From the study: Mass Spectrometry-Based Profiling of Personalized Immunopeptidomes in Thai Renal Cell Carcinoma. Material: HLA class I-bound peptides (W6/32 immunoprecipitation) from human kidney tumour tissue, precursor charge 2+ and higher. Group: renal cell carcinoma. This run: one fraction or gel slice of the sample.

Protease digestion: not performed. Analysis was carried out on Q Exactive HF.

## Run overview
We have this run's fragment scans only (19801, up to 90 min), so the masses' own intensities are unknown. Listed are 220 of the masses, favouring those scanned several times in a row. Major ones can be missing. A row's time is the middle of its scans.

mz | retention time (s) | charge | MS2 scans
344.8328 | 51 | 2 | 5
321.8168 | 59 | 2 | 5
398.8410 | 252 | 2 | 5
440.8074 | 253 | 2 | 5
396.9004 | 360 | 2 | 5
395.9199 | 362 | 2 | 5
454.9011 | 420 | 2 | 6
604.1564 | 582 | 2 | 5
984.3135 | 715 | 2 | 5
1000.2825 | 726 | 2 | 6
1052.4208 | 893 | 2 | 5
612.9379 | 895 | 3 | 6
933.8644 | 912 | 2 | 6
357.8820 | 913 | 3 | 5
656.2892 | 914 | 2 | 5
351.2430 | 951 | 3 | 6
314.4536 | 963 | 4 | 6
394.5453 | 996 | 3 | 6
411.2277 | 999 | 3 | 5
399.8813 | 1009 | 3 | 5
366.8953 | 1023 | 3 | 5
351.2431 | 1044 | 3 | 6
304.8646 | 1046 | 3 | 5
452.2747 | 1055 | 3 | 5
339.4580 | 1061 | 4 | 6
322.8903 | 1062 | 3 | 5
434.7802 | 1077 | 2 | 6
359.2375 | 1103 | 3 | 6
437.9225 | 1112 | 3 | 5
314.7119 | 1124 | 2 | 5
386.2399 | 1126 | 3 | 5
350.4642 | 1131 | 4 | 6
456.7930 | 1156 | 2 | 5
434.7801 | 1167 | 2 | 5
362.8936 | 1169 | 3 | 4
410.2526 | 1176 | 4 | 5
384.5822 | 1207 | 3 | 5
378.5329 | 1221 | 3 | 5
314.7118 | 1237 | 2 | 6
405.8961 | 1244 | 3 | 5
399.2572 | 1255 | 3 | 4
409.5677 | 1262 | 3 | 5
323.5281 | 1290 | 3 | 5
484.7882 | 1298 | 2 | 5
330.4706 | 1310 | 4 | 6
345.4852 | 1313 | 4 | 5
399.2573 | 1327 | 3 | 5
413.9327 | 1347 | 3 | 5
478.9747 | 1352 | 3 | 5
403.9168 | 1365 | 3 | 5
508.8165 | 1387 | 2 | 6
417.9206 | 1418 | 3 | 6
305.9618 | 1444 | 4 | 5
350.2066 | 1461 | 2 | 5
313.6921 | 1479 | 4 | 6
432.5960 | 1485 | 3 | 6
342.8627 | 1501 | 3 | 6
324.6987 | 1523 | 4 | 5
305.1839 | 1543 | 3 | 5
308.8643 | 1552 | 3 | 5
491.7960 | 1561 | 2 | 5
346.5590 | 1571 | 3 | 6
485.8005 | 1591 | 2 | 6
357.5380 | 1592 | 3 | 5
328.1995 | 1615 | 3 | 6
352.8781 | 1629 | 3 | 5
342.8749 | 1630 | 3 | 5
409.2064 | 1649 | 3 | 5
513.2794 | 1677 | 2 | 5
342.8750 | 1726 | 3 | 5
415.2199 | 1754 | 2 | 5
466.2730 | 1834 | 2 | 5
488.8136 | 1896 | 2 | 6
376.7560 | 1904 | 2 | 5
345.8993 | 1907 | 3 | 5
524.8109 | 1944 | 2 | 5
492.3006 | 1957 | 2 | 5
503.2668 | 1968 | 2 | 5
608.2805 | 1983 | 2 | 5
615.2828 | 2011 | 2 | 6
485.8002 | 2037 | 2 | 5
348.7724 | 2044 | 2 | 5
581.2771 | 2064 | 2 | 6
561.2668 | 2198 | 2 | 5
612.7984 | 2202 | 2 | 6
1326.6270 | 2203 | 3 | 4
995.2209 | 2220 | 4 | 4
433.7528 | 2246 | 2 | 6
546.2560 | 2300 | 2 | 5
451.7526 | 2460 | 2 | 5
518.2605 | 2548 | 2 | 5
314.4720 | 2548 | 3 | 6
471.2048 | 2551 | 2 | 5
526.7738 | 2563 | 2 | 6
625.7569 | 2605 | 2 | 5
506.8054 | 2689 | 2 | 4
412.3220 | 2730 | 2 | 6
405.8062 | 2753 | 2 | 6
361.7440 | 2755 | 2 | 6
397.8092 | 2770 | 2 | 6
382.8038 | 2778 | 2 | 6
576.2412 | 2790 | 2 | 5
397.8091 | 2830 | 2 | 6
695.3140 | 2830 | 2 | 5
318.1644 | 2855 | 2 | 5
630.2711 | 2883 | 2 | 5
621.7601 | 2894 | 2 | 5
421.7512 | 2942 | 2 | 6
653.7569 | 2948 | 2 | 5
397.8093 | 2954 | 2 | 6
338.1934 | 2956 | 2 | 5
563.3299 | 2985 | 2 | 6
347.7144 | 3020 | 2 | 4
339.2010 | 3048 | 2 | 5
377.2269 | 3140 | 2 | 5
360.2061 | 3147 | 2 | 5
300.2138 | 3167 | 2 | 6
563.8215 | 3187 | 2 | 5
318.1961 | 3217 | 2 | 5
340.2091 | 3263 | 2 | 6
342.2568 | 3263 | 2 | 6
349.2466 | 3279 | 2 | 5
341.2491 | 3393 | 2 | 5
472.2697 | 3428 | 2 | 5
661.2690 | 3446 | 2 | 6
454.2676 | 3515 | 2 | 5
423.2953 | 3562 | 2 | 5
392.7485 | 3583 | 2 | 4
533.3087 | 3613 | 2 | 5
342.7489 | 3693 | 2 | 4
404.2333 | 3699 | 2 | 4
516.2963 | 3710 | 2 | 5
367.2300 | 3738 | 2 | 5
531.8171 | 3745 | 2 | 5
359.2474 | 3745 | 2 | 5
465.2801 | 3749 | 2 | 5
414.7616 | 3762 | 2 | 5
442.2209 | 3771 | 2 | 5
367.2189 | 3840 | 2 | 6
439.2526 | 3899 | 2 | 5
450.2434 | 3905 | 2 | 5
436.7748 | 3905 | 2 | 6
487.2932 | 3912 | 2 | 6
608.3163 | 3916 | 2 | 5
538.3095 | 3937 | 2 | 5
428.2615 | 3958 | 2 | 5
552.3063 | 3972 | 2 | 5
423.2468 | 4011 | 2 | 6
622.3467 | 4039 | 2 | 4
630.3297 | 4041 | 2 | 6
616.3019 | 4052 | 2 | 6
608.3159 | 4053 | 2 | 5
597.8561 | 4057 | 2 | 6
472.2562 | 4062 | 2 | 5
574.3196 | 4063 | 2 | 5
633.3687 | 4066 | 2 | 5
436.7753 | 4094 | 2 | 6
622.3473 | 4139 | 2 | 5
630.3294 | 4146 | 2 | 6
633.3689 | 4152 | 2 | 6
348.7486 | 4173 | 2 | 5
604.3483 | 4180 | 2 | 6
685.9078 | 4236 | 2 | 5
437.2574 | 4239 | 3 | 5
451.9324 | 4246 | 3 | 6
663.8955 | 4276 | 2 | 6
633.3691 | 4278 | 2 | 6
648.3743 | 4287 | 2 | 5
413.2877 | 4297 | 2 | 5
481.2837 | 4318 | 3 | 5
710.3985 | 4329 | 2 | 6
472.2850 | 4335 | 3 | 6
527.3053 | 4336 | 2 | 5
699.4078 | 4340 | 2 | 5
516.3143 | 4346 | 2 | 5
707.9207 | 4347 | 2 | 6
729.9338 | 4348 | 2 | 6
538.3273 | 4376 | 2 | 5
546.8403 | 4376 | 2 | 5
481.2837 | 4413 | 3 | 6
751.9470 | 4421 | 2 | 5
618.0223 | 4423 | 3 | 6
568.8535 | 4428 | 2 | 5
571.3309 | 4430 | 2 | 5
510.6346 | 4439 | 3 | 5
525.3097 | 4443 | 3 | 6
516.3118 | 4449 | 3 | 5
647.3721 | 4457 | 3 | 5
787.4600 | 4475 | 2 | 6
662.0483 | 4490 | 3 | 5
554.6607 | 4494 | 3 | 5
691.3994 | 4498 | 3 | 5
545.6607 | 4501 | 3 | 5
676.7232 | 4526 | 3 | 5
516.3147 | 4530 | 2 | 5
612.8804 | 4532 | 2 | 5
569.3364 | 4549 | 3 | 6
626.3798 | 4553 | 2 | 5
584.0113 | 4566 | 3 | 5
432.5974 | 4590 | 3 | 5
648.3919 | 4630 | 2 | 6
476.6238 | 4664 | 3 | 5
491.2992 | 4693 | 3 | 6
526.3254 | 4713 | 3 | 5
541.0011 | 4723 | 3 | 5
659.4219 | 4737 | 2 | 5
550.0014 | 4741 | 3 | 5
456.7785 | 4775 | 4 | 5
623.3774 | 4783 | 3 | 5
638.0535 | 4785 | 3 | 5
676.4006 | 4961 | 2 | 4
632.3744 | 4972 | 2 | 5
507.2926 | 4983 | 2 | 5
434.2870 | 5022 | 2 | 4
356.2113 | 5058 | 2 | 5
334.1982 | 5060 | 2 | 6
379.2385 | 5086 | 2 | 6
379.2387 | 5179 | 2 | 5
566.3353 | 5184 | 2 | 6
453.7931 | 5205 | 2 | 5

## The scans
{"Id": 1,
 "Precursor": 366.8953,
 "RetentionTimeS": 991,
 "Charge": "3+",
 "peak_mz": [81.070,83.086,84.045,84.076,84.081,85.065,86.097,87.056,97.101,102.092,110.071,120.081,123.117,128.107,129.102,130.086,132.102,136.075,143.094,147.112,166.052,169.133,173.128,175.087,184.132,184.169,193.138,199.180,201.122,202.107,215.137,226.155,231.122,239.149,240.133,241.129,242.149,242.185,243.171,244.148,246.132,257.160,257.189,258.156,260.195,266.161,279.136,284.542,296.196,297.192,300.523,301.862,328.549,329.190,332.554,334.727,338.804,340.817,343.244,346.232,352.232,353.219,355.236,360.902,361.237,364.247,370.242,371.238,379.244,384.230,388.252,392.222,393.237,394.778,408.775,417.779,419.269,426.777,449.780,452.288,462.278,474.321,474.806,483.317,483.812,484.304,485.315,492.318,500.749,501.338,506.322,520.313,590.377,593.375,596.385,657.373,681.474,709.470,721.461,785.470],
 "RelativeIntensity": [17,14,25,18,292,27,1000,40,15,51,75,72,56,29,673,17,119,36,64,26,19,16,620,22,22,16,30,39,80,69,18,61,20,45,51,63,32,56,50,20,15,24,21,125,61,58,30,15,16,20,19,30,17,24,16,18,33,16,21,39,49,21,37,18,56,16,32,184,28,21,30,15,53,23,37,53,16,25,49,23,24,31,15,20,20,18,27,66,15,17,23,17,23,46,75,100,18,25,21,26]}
Best hit: SLIKHKIM[Oxidation]L (confident, 99%)
Ions assigned: y1 = 132.102, y2 = 279.136, y3 = 392.222, y4 = 520.313, y5 = 657.373, y5++ = 329.190, y6 = 785.470, y6++ = 393.237, y7++ = 449.780, y8++ = 506.322, b2 = 201.122, y2-CH4SO = 215.137, y5-CH4SO = 593.375, y5-CH4SO++ = 297.192, y6-CH4SO = 721.461, y6-CH4SO++ = 361.237, y7-CH4SO++ = 417.779, y8-CH4SO++ = 474.321, b3-H2O = 296.196, a2 = 173.128, IKH internal = 379.244, imm(K-NH3) = 84.081, imm(L/I) = 86.097, imm(H) = 110.071

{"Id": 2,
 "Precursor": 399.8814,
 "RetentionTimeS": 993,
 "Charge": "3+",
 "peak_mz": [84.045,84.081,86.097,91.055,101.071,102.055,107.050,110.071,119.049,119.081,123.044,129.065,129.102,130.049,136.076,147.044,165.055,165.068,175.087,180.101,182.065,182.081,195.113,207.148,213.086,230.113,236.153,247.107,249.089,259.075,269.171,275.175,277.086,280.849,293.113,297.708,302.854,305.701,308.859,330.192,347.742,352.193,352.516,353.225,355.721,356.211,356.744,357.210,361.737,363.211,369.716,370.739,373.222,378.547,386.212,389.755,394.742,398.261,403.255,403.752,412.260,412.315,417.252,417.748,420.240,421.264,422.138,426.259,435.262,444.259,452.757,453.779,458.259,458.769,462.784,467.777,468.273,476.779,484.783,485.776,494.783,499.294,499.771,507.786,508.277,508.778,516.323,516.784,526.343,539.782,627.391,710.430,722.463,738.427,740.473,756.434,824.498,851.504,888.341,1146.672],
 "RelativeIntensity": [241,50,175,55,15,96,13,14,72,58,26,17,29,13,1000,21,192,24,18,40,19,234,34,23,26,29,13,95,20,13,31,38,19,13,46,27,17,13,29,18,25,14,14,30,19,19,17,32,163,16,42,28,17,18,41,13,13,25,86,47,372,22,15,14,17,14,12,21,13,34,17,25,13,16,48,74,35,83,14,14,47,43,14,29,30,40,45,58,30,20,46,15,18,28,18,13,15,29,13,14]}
Best hit: TQRLKIM[Oxidation]EY (confident, 99%)
Ions assigned: y1 = 182.081, b2 = 230.113, b3 = 386.212, b4 = 499.294, b5 = 627.391, b6 = 740.473, b6++ = 370.739, b7++ = 444.259, b8++ = 508.778, y2-H2O = 293.113, y8-H2O++ = 539.782, b2-NH3 = 213.086, b6-H2O = 722.463, b6-H2O++ = 361.737, b8-H2O++ = 499.771, precursor-CH4SO+++ = 378.547, QRLK internal = 526.343, imm(E-H2O) = 84.045, imm(K-NH3) = 84.081, imm(L/I) = 86.097, imm(Q) = 101.071, imm(E) = 102.055, imm(Y) = 136.076

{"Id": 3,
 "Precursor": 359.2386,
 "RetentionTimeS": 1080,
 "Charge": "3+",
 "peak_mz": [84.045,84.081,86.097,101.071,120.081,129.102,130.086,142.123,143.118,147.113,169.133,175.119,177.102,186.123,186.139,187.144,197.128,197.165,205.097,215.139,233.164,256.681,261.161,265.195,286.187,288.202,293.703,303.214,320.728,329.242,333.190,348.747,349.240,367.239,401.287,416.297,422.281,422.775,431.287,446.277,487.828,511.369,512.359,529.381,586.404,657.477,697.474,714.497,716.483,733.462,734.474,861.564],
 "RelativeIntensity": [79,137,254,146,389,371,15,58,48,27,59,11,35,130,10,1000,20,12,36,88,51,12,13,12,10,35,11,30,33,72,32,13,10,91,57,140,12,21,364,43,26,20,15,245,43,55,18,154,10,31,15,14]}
Best hit: TIFGKIIRK (confident, 99%)
Ions assigned: y1 = 147.113, y2 = 303.214, y3 = 416.297, y4 = 529.381, y4++ = 265.195, y5 = 657.477, y5++ = 329.242, y6 = 714.497, y7 = 861.564, y7++ = 431.287, y8++ = 487.828, b2 = 215.139, y1-H2O = 129.102, y1-NH3 = 130.086, y2-NH3 = 286.187, y4-H2O = 511.369, y4-NH3 = 512.359, y4-NH3++ = 256.681, y5-NH3++ = 320.728, y6-NH3 = 697.474, y6-NH3++ = 349.240, y7-NH3++ = 422.775, b2-H2O = 197.128, a2 = 187.144, FG-CO internal = 177.102, GK internal = 186.123, FG internal = 205.097, IF-CO internal = 233.164, IF internal = 261.161, FGK internal = 333.190, IFGK internal = 446.277, imm(K-NH3) = 84.081, imm(L/I) = 86.097, imm(F) = 120.081

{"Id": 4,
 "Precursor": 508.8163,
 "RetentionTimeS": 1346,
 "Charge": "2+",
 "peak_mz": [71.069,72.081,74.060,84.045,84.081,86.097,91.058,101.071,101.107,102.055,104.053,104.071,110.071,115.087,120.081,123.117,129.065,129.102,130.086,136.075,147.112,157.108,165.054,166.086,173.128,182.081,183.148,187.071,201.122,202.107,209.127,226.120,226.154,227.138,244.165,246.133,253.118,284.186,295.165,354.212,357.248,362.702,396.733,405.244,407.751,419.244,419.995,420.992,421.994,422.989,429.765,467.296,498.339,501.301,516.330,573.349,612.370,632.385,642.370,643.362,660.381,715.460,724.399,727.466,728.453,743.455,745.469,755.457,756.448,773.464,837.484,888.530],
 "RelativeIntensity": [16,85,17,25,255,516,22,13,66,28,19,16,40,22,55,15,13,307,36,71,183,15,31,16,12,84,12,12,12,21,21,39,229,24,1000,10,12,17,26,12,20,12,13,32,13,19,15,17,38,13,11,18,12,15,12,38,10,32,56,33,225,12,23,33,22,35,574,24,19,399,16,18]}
Best hit: RLFVGSIPK (confident, 99%)
Ions assigned: y1 = 147.112, y2 = 244.165, y3 = 357.248, y5 = 501.301, b4 = 516.330, b5 = 573.349, b6 = 660.381, b7 = 773.464, y1-H2O = 129.102, y1-NH3 = 130.086, y2-H2O = 226.154, y2-NH3 = 227.138, b6-H2O = 642.370, b7-H2O = 755.457, a6 = 632.385, a7 = 745.469, SI-CO internal = 173.128, SI internal = 201.122, imm(V) = 72.081, imm(K-NH3) = 84.081, imm(L/I) = 86.097, imm(K) = 101.107, imm(F) = 120.081, b7-H2O M+1 = 756.448

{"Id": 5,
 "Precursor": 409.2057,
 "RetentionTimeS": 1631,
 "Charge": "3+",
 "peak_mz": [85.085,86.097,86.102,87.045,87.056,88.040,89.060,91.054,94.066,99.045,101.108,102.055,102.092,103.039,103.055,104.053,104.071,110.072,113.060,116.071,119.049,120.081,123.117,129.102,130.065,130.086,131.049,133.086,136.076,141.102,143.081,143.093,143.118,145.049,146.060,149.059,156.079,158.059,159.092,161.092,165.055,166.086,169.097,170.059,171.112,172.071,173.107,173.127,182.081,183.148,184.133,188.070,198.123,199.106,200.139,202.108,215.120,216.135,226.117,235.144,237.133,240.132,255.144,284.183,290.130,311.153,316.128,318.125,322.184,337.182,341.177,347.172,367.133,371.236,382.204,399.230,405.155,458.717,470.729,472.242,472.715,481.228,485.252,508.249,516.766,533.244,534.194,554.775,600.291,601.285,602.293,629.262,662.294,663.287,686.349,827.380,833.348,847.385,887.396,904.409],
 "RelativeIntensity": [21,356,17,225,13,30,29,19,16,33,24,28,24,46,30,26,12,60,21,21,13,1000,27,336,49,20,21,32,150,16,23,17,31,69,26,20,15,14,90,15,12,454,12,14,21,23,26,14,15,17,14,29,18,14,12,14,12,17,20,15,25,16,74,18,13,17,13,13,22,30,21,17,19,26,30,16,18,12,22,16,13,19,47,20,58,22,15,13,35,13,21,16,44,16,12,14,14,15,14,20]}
Best hit: KSMWEKGNVF (confident, 99%)
Ions assigned: y1 = 166.086, b2 = 216.135, b3 = 347.172, b4 = 533.244, b5 = 662.294, b7 = 847.385, b8++ = 481.228, b2-H2O = 198.123, b2-NH3 = 199.106, b8-NH3++ = 472.715, a1 = 101.108, KGNV internal = 399.230, SMW internal = 405.155, SMWE internal = 534.194, imm(N) = 87.056, imm(E) = 102.055, imm(M) = 104.053, imm(F) = 120.081, imm(W) = 159.092, b5 M+1 = 663.287

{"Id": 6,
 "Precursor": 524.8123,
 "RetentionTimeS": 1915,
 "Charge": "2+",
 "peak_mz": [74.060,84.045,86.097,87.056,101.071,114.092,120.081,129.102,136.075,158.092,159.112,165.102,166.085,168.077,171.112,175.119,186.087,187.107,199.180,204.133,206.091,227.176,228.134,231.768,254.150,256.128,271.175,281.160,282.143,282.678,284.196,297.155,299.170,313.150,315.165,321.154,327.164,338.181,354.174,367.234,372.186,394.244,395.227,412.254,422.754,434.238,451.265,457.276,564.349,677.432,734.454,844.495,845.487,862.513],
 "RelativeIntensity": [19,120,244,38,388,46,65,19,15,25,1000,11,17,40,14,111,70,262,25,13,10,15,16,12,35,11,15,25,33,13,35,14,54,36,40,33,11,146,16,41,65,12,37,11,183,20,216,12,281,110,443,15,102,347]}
Best hit: SVQGIIIYR (confident, 99%)
Ions assigned: y1 = 175.119, y2 = 338.181, y3 = 451.265, y4 = 564.349, y4++ = 282.678, y5 = 677.432, y6 = 734.454, y7 = 862.513, b2 = 187.107, b3 = 315.165, b4 = 372.186, y1-NH3 = 158.092, y2-NH3 = 321.154, y3-NH3 = 434.238, y7-NH3 = 845.487, b3-H2O = 297.155, b4-H2O = 354.174, a2 = 159.112, GI internal = 171.112, QG internal = 186.087, II-CO internal = 199.180, II internal = 227.176, VQ internal = 228.134, GII internal = 284.196, QGI internal = 299.170, QGII internal = 412.254, imm(Q-NH3) = 84.045, imm(L/I) = 86.097, imm(Q) = 101.071, imm(Y) = 136.075

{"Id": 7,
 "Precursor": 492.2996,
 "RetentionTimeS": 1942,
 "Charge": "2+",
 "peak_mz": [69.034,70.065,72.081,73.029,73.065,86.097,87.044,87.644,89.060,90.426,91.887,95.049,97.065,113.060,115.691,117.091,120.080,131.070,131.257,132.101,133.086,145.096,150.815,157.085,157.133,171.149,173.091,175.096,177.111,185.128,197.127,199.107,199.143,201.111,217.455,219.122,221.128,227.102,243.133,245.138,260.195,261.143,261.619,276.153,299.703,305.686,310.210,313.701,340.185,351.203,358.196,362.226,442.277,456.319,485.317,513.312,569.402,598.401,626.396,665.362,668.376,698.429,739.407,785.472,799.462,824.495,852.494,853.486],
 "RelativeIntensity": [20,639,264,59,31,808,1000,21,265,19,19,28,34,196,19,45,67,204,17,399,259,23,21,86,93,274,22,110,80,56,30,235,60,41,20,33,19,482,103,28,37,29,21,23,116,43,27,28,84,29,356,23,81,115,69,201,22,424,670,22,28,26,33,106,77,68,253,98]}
Best hit: LATRAIPEL (leaning, 75%); LATRALPEL (doubtful, 20%)
Leucine and isoleucine cannot be told apart here.
Ions assigned for the first candidate: y1 = 132.101, y2 = 261.143, y3 = 358.196, y7 = 799.462, b2 = 185.128, b4 = 442.277, b5 = 513.312, b6 = 626.396, b6++ = 313.701, b7++ = 362.226, b8 = 852.494, y2-H2O = 243.133, y3-H2O = 340.185, a2 = 157.133, a5 = 485.317, a6 = 598.401, a8 = 824.495, AT-CO internal = 145.096, AT internal = 173.091, PE-CO internal = 199.107, PE internal = 227.102, imm(P) = 70.065, imm(L/I) = 86.097, b8 M+1 = 853.486

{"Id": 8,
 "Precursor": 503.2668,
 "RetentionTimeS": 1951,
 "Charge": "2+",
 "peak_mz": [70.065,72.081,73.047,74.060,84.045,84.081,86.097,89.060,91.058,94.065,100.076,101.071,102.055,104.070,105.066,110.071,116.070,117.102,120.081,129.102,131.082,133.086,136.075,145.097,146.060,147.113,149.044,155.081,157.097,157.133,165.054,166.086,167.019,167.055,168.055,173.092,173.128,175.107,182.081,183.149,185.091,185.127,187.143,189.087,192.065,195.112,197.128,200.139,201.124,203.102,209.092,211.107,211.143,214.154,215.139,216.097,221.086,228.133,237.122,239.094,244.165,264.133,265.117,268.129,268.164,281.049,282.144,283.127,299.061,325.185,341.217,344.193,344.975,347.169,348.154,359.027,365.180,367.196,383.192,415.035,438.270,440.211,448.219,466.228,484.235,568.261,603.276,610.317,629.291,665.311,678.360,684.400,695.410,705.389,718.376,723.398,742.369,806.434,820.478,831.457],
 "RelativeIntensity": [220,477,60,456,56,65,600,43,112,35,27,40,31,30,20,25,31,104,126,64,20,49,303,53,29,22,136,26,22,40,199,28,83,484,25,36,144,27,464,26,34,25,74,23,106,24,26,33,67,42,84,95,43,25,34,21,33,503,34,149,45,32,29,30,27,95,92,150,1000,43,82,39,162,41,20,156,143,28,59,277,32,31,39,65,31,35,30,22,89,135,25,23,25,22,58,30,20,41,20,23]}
Best hit: VQIPPSTTY (confident, 99%)
Ions assigned: y1 = 182.081, y2 = 283.127, y5 = 568.261, y6 = 665.311, b2 = 228.133, b3 = 341.217, b4 = 438.270, b7 = 723.398, y2-H2O = 265.117, b2-NH3 = 211.107, b7-H2O = 705.389, b8-H2O = 806.434, a2 = 200.139, a7 = 695.410, PPS-H2O internal = 264.133, PPS internal = 282.144, PPST internal = 383.192, PPSTT internal = 484.235, imm(P) = 70.065, imm(V) = 72.081, imm(T) = 74.060, imm(Q-NH3) = 84.045, imm(L/I) = 86.097, imm(Q) = 101.071, imm(Y) = 136.075

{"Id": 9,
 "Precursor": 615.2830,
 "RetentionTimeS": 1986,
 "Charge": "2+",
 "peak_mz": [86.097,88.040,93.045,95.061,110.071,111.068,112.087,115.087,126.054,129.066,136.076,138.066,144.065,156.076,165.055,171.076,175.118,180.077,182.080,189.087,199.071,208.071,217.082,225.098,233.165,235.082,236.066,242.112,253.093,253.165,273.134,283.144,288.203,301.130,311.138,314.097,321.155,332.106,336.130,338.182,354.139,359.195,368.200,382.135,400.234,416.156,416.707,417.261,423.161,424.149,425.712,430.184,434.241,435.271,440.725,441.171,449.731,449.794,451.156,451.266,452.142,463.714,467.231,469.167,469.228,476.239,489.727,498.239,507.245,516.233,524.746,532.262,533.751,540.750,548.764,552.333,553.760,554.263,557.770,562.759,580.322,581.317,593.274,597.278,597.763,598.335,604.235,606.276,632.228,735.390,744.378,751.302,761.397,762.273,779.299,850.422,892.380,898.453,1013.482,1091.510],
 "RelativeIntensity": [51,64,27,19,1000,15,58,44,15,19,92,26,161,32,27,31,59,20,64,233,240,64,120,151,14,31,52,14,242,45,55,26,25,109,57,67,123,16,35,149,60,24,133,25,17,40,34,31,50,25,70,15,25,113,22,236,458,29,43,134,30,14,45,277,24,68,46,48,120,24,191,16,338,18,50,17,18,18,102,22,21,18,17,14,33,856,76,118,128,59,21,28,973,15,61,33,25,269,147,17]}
Best hit: DTDHYFLRY (confident, 99%)
Ions assigned: y1 = 182.080, y2 = 338.182, y3 = 451.266, y4 = 598.335, y5 = 761.397, y6 = 898.453, y6++ = 449.731, y7 = 1013.482, y7++ = 507.245, y8++ = 557.770, b2 = 217.082, b3 = 332.106, b4 = 469.167, b5 = 632.228, b6 = 779.299, b7 = 892.380, b8++ = 524.746, y2-NH3 = 321.155, y3-NH3 = 434.241, y4-H2O = 580.322, y7-H2O++ = 498.239, y8-H2O++ = 548.764, b2-H2O = 199.071, b3-H2O = 314.097, b4-H2O = 451.156, b8-NH3++ = 516.233, a1 = 88.040, a2 = 189.087, a4 = 441.171, a5 = 604.235, a6 = 751.302, precursor-H2O++ = 606.276, DH-CO internal = 225.098, DH internal = 253.093, HY-CO internal = 273.134, YF-CO internal = 283.144, HY internal = 301.130, YF internal = 311.138, TDH-H2O internal = 336.130, TDH internal = 354.139, DHY internal = 416.156, FLR internal = 417.261, imm(L/I) = 86.097, imm(H) = 110.071, imm(R-NH3) = 112.087, imm(Y) = 136.076

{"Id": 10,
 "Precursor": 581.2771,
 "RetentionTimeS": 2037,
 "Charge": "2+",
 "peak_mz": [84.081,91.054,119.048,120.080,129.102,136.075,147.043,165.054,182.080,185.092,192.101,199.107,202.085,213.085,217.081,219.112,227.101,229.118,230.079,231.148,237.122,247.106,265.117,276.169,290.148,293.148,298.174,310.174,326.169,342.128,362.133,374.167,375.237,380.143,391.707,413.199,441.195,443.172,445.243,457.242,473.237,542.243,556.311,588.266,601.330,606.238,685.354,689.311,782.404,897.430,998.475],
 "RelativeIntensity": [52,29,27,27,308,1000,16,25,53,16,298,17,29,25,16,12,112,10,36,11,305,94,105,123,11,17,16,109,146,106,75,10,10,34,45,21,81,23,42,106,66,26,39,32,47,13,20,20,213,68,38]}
Best hit: YTDPEVFKY (confident, 99%)
Ions assigned: y1 = 182.080, y2 = 310.174, y3 = 457.242, y4 = 556.311, y5 = 685.354, y6 = 782.404, y6++ = 391.707, y7 = 897.430, y8 = 998.475, b2 = 265.117, b3 = 380.143, b5 = 606.238, y2-NH3 = 293.148, b2-H2O = 247.106, b3-H2O = 362.133, a2 = 237.122, DP-CO internal = 185.092, PE-CO internal = 199.107, DP internal = 213.085, TD internal = 217.081, PE internal = 227.101, EV internal = 229.118, FK internal = 276.169, PEV internal = 326.169, DPE internal = 342.128, VFK internal = 375.237, DPEV internal = 441.195, TDPE internal = 443.172, PEVF internal = 473.237, PEVFK internal = 601.330, imm(K-NH3) = 84.081, imm(F) = 120.080, imm(Y) = 136.075

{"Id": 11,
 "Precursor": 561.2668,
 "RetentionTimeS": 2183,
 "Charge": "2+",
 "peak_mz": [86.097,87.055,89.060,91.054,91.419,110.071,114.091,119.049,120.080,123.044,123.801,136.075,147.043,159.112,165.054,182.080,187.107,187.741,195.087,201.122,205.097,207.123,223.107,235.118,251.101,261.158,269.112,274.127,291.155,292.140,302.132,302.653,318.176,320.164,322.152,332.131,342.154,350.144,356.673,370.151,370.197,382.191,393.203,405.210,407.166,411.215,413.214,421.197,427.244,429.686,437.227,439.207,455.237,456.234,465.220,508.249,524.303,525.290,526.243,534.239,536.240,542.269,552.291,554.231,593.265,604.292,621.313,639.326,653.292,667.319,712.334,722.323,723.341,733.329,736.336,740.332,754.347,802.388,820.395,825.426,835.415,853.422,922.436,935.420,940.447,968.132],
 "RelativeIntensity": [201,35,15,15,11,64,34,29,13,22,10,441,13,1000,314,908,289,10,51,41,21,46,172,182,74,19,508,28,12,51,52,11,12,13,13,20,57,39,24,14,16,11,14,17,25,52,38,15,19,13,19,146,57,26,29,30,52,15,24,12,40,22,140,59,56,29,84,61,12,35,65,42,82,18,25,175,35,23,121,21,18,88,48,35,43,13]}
Best hit: SVDPHGFISY (confident, 99%)
Ions assigned: y1 = 182.080, y2 = 269.112, y3 = 382.191, y6 = 723.341, y7 = 820.395, y8 = 935.420, b2 = 187.107, b3 = 302.132, b5 = 536.240, b6 = 593.265, b7 = 740.332, b8 = 853.422, b9 = 940.447, y2-H2O = 251.101, y7-H2O = 802.388, b7-H2O = 722.323, b9-H2O = 922.436, a2 = 159.112, a5 = 508.249, a7 = 712.334, a8 = 825.426, HG internal = 195.087, IS internal = 201.122, GF internal = 205.097, PH-CO internal = 207.123, PH internal = 235.118, FI internal = 261.158, PHG internal = 292.140, GFI internal = 318.176, HGF internal = 342.154, DPH internal = 350.144, GFIS internal = 405.210, DPHG internal = 407.166, PHGF internal = 439.207, HGFI internal = 455.237, PHGFI internal = 552.291, PHGFIS internal = 639.326, imm(L/I) = 86.097, imm(H) = 110.071, imm(F) = 120.080, imm(Y) = 136.075, HGFI internal M+1 = 456.234

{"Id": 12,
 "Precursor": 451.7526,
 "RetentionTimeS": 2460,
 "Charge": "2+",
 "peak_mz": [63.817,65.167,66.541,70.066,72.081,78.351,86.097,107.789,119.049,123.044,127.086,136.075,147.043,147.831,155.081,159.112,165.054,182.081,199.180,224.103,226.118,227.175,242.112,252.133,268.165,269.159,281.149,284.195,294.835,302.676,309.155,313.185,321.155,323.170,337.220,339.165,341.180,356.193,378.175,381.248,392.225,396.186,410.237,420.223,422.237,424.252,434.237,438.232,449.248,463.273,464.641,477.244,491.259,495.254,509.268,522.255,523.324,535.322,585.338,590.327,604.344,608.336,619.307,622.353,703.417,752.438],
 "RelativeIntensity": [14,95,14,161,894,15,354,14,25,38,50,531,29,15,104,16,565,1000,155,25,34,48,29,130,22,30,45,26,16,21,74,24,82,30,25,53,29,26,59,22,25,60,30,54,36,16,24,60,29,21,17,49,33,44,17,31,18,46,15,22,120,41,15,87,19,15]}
Best hit: ILGPPGSVY (confident, 99%)
Ions assigned: y1 = 182.081, y2 = 281.149, y5 = 522.255, y6 = 619.307, b2 = 227.175, b3 = 284.195, b4 = 381.248, b6 = 535.322, b7 = 622.353, b7-H2O = 604.344, b8-H2O = 703.417, a2 = 199.180, GP-CO internal = 127.086, GP internal = 155.081, PGS-H2O internal = 224.103, PGS internal = 242.112, GPP internal = 252.133, LGP internal = 268.165, GPPG internal = 309.155, PPGS internal = 339.165, PGSV internal = 341.180, PPGSV internal = 438.232, imm(P) = 70.066, imm(V) = 72.081, imm(L/I) = 86.097, imm(Y) = 136.075

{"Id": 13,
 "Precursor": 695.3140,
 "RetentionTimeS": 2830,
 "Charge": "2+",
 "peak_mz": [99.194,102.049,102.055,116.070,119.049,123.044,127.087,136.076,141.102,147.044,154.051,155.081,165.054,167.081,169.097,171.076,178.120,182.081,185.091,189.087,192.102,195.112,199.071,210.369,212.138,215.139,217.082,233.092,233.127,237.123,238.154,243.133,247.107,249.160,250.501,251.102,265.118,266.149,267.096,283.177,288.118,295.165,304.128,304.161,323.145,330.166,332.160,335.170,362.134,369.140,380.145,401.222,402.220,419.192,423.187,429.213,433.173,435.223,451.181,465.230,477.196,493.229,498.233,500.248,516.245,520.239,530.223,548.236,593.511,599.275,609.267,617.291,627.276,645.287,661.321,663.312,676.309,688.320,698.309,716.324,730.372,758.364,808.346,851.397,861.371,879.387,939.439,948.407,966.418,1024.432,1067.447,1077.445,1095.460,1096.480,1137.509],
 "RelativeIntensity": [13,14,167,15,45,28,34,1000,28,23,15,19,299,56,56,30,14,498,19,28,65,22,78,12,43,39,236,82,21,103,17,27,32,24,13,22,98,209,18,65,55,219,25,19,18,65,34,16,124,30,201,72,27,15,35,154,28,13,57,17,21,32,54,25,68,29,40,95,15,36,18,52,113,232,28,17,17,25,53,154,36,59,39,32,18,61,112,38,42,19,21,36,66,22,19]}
Best hit: YTDAPPAYSELY (confident, 99%)
Ions assigned: y1 = 182.081, y2 = 295.165, y8 = 939.439, b2 = 265.118, b3 = 380.145, b4 = 451.181, b5 = 548.236, b6 = 645.287, b7 = 716.324, b8 = 879.387, b9 = 966.418, b10 = 1095.460, y4-H2O = 493.229, b2-H2O = 247.107, b3-H2O = 362.134, b4-H2O = 433.173, b5-H2O = 530.223, b6-H2O = 627.276, b7-H2O = 698.309, b8-H2O = 861.371, b9-H2O = 948.407, b10-H2O = 1077.445, a2 = 237.123, a4 = 423.187, a5 = 520.239, a6 = 617.291, a7 = 688.320, a8 = 851.397, AP-CO internal = 141.102, AP internal = 169.097, TD-CO internal = 189.087, PP internal = 195.112, TD-H2O internal = 199.071, EL-CO internal = 215.139, TD internal = 217.082, YS-H2O internal = 233.092, EL internal = 243.133, YS internal = 251.102, APP internal = 266.149, TDA internal = 288.118, SEL internal = 330.166, PAY internal = 332.160, PAYS internal = 419.192, PPAY internal = 429.213, PPAYS internal = 516.245, PAYSEL internal = 661.321, imm(E) = 102.055, imm(Y) = 136.076, b10 M+1 = 1096.480

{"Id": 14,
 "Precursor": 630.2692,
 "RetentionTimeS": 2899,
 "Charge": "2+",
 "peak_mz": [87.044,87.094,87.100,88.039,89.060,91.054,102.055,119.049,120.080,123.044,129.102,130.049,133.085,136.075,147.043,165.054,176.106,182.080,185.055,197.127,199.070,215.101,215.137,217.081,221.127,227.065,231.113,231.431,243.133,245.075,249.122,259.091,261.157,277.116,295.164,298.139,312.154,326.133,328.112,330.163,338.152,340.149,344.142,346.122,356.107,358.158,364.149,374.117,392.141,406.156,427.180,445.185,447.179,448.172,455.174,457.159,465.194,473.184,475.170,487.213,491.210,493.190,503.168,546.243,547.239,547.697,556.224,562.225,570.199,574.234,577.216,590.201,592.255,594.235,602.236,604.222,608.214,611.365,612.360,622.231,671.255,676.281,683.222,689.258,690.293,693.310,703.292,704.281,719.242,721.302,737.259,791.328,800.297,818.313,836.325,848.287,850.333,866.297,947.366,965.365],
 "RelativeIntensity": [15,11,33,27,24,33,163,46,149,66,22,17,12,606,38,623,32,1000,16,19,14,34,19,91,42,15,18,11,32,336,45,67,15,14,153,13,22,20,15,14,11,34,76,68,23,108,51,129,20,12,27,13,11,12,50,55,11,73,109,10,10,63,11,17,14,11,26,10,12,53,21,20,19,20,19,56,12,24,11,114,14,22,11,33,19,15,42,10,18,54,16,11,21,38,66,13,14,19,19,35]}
Best hit: FTDEEVDELY (confident, 99%)
Ions assigned: y1 = 182.080, y2 = 295.164, b2 = 249.122, b3 = 364.149, b4 = 493.190, b5 = 622.231, b6 = 721.302, b7 = 836.325, b8 = 965.365, b2-H2O = 231.113, b5-H2O = 604.222, b6-H2O = 703.292, b7-H2O = 818.313, b8-H2O = 947.366, a2 = 221.127, a4 = 465.194, a5 = 594.235, a6 = 693.310, TD-H2O internal = 199.070, VD internal = 215.101, EL-CO internal = 215.137, TD internal = 217.081, DE-H2O internal = 227.065, EL internal = 243.133, DE internal = 245.075, EE internal = 259.091, EVD-H2O internal = 326.133, TDE-H2O internal = 328.112, EEV-H2O internal = 340.149, EVD internal = 344.142, TDE internal = 346.122, DEE-H2O internal = 356.107, EEV internal = 358.158, DEE internal = 374.117, DEEV internal = 473.184, TDEE internal = 475.170, imm(D) = 88.039, imm(E) = 102.055, imm(F) = 120.080, imm(Y) = 136.075

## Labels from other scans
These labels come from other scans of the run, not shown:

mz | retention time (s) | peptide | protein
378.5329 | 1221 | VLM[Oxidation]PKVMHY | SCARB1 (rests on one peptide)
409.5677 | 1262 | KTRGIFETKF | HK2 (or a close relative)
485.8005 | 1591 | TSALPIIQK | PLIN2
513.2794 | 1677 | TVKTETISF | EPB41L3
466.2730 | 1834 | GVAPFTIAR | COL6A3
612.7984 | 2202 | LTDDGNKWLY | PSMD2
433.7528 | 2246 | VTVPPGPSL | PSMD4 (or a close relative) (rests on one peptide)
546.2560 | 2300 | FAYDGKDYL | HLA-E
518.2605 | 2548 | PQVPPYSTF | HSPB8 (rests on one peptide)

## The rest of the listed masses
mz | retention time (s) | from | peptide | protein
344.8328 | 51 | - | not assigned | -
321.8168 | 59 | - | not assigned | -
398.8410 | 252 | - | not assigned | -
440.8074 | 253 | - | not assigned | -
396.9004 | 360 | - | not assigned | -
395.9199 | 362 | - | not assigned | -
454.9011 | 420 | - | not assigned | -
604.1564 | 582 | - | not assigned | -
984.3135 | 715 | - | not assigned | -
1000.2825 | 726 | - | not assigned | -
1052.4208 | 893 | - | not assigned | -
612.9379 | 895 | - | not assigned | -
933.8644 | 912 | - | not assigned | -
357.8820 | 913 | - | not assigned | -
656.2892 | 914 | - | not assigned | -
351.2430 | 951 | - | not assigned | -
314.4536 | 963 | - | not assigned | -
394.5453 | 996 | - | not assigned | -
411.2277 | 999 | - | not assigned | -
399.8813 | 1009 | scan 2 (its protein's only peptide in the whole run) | TQRLKIM[Oxidation]EY | ATP6V1E1 (or a close relative) (rests on one peptide)
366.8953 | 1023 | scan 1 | SLIKHKIM[Oxidation]L | ATP6V1A
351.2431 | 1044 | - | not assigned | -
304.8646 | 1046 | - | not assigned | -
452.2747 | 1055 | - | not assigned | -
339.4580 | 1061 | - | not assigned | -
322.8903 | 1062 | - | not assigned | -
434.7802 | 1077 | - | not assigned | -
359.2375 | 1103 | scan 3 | TIFGKIIRK | HINT1
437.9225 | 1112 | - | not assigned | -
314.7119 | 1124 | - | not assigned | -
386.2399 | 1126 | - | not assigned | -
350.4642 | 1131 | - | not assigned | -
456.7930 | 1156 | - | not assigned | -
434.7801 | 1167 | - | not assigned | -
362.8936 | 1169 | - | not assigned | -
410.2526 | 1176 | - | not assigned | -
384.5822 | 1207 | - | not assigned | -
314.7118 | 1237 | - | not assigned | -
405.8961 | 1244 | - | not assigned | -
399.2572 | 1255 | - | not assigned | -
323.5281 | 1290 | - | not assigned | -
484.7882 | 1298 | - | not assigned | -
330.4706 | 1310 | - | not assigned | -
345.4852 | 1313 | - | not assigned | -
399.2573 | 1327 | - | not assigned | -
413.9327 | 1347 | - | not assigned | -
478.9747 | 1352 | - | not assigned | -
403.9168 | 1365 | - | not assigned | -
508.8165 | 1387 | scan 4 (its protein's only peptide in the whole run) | RLFVGSIPK | SYNCRIP (or a close relative) (rests on one peptide)
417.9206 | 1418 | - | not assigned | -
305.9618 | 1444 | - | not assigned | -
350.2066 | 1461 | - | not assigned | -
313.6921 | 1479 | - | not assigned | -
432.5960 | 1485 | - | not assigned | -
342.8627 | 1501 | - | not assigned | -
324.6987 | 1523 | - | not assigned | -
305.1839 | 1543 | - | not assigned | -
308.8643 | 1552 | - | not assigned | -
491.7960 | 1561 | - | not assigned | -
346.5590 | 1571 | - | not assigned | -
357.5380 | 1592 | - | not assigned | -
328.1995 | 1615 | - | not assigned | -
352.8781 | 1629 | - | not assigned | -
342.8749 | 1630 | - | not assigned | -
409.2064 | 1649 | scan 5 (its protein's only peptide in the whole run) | KSMWEKGNVF | CALD1 (rests on one peptide)
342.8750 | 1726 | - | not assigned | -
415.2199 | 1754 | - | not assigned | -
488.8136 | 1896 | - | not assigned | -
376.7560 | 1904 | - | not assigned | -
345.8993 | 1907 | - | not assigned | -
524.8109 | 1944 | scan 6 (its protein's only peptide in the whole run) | SVQGIIIYR | SLC25A4 (or a close relative) (rests on one peptide)
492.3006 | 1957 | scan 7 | LATRAIPEL (I or L uncertain) | CTNNB1 (or a close relative)
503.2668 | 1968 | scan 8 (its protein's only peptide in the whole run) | VQIPPSTTY | ILF3 (rests on one peptide)
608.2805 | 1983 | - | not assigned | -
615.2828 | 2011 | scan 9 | DTDHYFLRY | PIGT
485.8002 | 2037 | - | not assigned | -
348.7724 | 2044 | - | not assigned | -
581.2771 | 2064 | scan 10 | YTDPEVFKY | PTGIS
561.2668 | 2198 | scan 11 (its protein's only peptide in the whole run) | SVDPHGFISY | TIMM50 (rests on one peptide)
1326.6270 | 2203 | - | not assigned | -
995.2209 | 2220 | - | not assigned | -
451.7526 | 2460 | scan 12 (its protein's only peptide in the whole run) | ILGPPGSVY | UBE2E1 (or a close relative) (rests on one peptide)
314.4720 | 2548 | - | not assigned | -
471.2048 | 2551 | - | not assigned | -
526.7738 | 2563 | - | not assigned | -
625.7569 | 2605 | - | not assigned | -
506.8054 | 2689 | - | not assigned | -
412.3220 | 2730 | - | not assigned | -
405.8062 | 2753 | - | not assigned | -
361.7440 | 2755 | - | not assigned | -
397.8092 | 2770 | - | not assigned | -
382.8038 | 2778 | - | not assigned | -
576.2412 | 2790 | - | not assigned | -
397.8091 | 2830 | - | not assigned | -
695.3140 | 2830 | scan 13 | YTDAPPAYSELY | DAZAP2
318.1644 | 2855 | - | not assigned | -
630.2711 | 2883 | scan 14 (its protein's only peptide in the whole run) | FTDEEVDELY | MYL12A (or a close relative) (rests on one peptide)
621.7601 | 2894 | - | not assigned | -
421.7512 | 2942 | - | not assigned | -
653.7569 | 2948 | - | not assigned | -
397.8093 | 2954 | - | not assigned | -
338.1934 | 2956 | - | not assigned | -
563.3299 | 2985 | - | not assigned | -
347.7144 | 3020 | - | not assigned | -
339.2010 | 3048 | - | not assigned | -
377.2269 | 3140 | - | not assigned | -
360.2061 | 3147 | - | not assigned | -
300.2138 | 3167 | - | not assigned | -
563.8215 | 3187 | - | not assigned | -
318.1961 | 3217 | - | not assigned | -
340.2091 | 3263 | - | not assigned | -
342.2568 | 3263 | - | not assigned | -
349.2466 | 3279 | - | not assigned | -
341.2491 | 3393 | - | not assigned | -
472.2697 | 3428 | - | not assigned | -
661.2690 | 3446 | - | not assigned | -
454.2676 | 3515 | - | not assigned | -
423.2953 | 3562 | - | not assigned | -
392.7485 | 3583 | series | likely a PEG-type polymer or detergent, one of a series with steps of C2H4O | -
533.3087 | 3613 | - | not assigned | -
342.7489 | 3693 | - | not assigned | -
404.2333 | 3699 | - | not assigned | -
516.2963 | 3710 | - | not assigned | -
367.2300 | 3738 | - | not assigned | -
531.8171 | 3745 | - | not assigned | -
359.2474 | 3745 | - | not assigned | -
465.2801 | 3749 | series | likely a PEG-type polymer or detergent, one of a series with steps of C2H4O | -
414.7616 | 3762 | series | likely a PEG-type polymer or detergent, one of a series with steps of C2H4O | -
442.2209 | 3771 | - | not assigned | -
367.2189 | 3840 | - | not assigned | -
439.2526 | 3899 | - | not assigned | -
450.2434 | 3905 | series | likely a PEG-type polymer or detergent, one of a series with steps of C2H4O | -
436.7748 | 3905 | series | likely a PEG-type polymer or detergent, one of a series with steps of C2H4O | -
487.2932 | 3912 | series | likely a PEG-type polymer or detergent, one of a series with steps of C2H4O | -
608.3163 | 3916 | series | likely a PEG-type polymer or detergent, one of a series with steps of C2H4O | -
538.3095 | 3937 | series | likely a PEG-type polymer or detergent, one of a series with steps of C2H4O | -
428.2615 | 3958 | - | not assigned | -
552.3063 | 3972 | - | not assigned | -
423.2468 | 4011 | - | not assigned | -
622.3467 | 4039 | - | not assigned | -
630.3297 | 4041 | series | likely a PEG-type polymer or detergent, one of a series with steps of C2H4O | -
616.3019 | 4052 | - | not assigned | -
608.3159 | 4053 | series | likely a PEG-type polymer or detergent, one of a series with steps of C2H4O | -
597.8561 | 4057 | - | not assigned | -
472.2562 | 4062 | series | likely a PEG-type polymer or detergent, one of a series with steps of C2H4O | -
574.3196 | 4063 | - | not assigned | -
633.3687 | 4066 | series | likely a PEG-type polymer or detergent, one of a series with steps of C2H4O | -
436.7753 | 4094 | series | likely a PEG-type polymer or detergent, one of a series with steps of C2H4O | -
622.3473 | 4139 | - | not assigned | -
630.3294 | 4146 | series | likely a PEG-type polymer or detergent, one of a series with steps of C2H4O | -
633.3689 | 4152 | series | likely a PEG-type polymer or detergent, one of a series with steps of C2H4O | -
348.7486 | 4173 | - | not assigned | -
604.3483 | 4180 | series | likely a PEG-type polymer or detergent, one of a series with steps of C2H4O | -
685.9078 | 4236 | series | likely a PEG-type polymer or detergent, one of a series with steps of C2H4O | -
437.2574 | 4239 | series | likely a PEG-type polymer or detergent, one of a series with steps of C2H4O | -
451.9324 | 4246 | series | likely a PEG-type polymer or detergent, one of a series with steps of C2H4O | -
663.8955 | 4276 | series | likely a PEG-type polymer or detergent, one of a series with steps of C2H4O | -
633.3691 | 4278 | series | likely a PEG-type polymer or detergent, one of a series with steps of C2H4O | -
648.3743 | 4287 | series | likely a PEG-type polymer or detergent, one of a series with steps of C2H4O | -
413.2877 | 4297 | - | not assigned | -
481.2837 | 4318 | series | likely a PEG-type polymer or detergent, one of a series with steps of C2H4O | -
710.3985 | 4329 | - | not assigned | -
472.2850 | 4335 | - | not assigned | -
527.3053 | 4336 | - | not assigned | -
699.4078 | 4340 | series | likely a PEG-type polymer or detergent, one of a series with steps of C2H4O | -
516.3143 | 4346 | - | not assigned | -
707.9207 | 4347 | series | likely a PEG-type polymer or detergent, one of a series with steps of C2H4O | -
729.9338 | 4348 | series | likely a PEG-type polymer or detergent, one of a series with steps of C2H4O | -
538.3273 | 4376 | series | likely a PEG-type polymer or detergent, one of a series with steps of C2H4O | -
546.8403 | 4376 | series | likely a PEG-type polymer or detergent, one of a series with steps of C2H4O | -
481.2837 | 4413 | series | likely a PEG-type polymer or detergent, one of a series with steps of C2H4O | -
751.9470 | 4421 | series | likely a PEG-type polymer or detergent, one of a series with steps of C2H4O | -
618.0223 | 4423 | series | likely a PEG-type polymer or detergent, one of a series with steps of C2H4O | -
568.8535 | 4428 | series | likely a PEG-type polymer or detergent, one of a series with steps of C2H4O | -
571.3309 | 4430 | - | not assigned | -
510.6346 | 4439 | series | likely a PEG-type polymer or detergent, one of a series with steps of C2H4O | -
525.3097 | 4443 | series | likely a PEG-type polymer or detergent, one of a series with steps of C2H4O | -
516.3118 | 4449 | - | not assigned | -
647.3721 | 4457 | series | likely a PEG-type polymer or detergent, one of a series with steps of C2H4O | -
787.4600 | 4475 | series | likely a PEG-type polymer or detergent, one of a series with steps of C2H4O | -
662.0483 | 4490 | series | likely a PEG-type polymer or detergent, one of a series with steps of C2H4O | -
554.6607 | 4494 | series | likely a PEG-type polymer or detergent, one of a series with steps of C2H4O | -
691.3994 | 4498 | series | likely a PEG-type polymer or detergent, one of a series with steps of C2H4O | -
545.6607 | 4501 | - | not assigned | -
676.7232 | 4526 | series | likely a PEG-type polymer or detergent, one of a series with steps of C2H4O | -
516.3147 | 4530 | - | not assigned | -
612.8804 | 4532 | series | likely a PEG-type polymer or detergent, one of a series with steps of C2H4O | -
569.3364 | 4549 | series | likely a PEG-type polymer or detergent, one of a series with steps of C2H4O | -
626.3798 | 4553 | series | likely a PEG-type polymer or detergent, one of a series with steps of C2H4O | -
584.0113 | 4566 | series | likely a PEG-type polymer or detergent, one of a series with steps of C2H4O | -
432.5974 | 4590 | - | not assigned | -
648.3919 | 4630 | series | likely a PEG-type polymer or detergent, one of a series with steps of C2H4O | -
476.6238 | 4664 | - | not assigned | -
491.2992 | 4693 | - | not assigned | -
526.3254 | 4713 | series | likely a PEG-type polymer or detergent, one of a series with steps of C2H4O | -
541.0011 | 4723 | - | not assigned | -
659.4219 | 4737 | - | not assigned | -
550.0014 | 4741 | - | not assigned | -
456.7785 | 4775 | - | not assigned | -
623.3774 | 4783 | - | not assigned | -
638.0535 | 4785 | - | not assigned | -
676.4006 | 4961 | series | likely a PEG-type polymer or detergent, one of a series with steps of C2H4O | -
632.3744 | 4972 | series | likely a PEG-type polymer or detergent, one of a series with steps of C2H4O | -
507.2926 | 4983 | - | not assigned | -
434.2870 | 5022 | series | likely a PEG-type polymer or detergent, one of a series with steps of C2H4O | -
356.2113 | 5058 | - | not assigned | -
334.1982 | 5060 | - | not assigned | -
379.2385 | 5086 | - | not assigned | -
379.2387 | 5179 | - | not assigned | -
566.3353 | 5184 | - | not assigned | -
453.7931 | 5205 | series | likely a PEG-type polymer or detergent, one of a series with steps of C2H4O | -

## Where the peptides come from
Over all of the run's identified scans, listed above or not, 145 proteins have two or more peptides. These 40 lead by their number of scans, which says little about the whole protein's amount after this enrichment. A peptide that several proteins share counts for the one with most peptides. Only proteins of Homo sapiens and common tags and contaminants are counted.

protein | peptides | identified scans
GPI-anchor transamidase component PIGT (PIGT, Q969N2) | 3 | 36
Heat shock cognate 71 kDa protein (HSPA8, P11142) | 5 | 16
Perilipin-2 (PLIN2, Q99541) | 5 | 14
Sterol carrier protein 2 (SCP2, P22307) | 2 | 14
Importin-7 (IPO7, O95373) | 3 | 12
Adenosine 5'-monophosphoramidase HINT1 (HINT1, P49773) | 2 | 12
E3 ubiquitin-protein ligase RNF213 (RNF213, Q63HN8) | 5 | 10
Plasmanylethanolamine desaturase 1 (PEDS1, A5PLL7) | 3 | 10
Transgelin (TAGLN, Q01995) | 2 | 10
V-type proton ATPase catalytic subunit A (ATP6V1A, P38606) | 2 | 10
Fibrinogen gamma chain (FGG, P02679) | 3 | 8
Vimentin (VIM, P08670) | 2 | 8
Dolichyl-diphosphooligosaccharide--protein glycosyltransferase subunit STT3A (STT3A, P46977) | 3 | 7
Acyl-CoA dehydrogenase family member 10 (ACAD10, Q6JQN1) | 2 | 7
AP-1 complex subunit beta-1 (AP1B1, Q10567) | 4 | 6
Clathrin heavy chain 1 (CLTC, Q00610) | 4 | 6
Histone H4 (H4C1, P62805) | 3 | 6
Large ribosomal subunit protein eL24 (RPL24, P83731) | 3 | 6
Tumor necrosis factor alpha-induced protein 2 (TNFAIP2, Q03169) | 3 | 6
Microtubule-actin cross-linking factor 1, isoforms 1/2/3/4/5 (MACF1, Q9UPN3) | 3 | 6
Small nuclear ribonucleoprotein Sm D3 (SNRPD3, P62318) | 2 | 6
Archaemetzincin-2 (AMZ2, Q86W34) | 2 | 6
Prostacyclin synthase (PTGIS, Q16647) | 2 | 6
Protein mono-ADP-ribosyltransferase PARP14 (PARP14, Q460N5) | 2 | 6
Sphingolipid delta(4)-desaturase DES1 (DEGS1, O15121) | 2 | 6
Tubulin beta chain (TUBB, P07437) | 2 | 6
HLA class I histocompatibility antigen, A alpha chain (HLA-A, P04439) | 2 | 6
SPRY domain-containing protein 3 (SPRYD3, Q8NCJ5) | 2 | 6
Ceruloplasmin (CP, P00450) | 4 | 5
Splicing factor 3B subunit 3 (SF3B3, Q15393) | 3 | 5
BTB/POZ domain-containing protein KCTD3 (KCTD3, Q9Y597) | 3 | 5
Actin, cytoplasmic 2 (ACTG1, P63261) (or a close relative) | 2 | 5
Caprin-1 (CAPRIN1, Q14444) | 2 | 5
eIF5-mimic protein 2 (BZW1, Q7L1Q6) | 2 | 5
Band 4.1-like protein 3 (EPB41L3, Q9Y2J2) | 2 | 5
X-ray repair cross-complementing protein 5 (XRCC5, P13010) | 2 | 5
Tubulin alpha-1B chain (TUBA1B, P68363) (or a close relative) | 2 | 5
Mitochondrial import inner membrane translocase subunit Tim23B (TIMM23B, Q5SRD1) (or a close relative) | 2 | 5
Lysine-specific demethylase 4B (KDM4B, O94953) | 2 | 5
Annexin A4 (ANXA4, P09525) | 2 | 5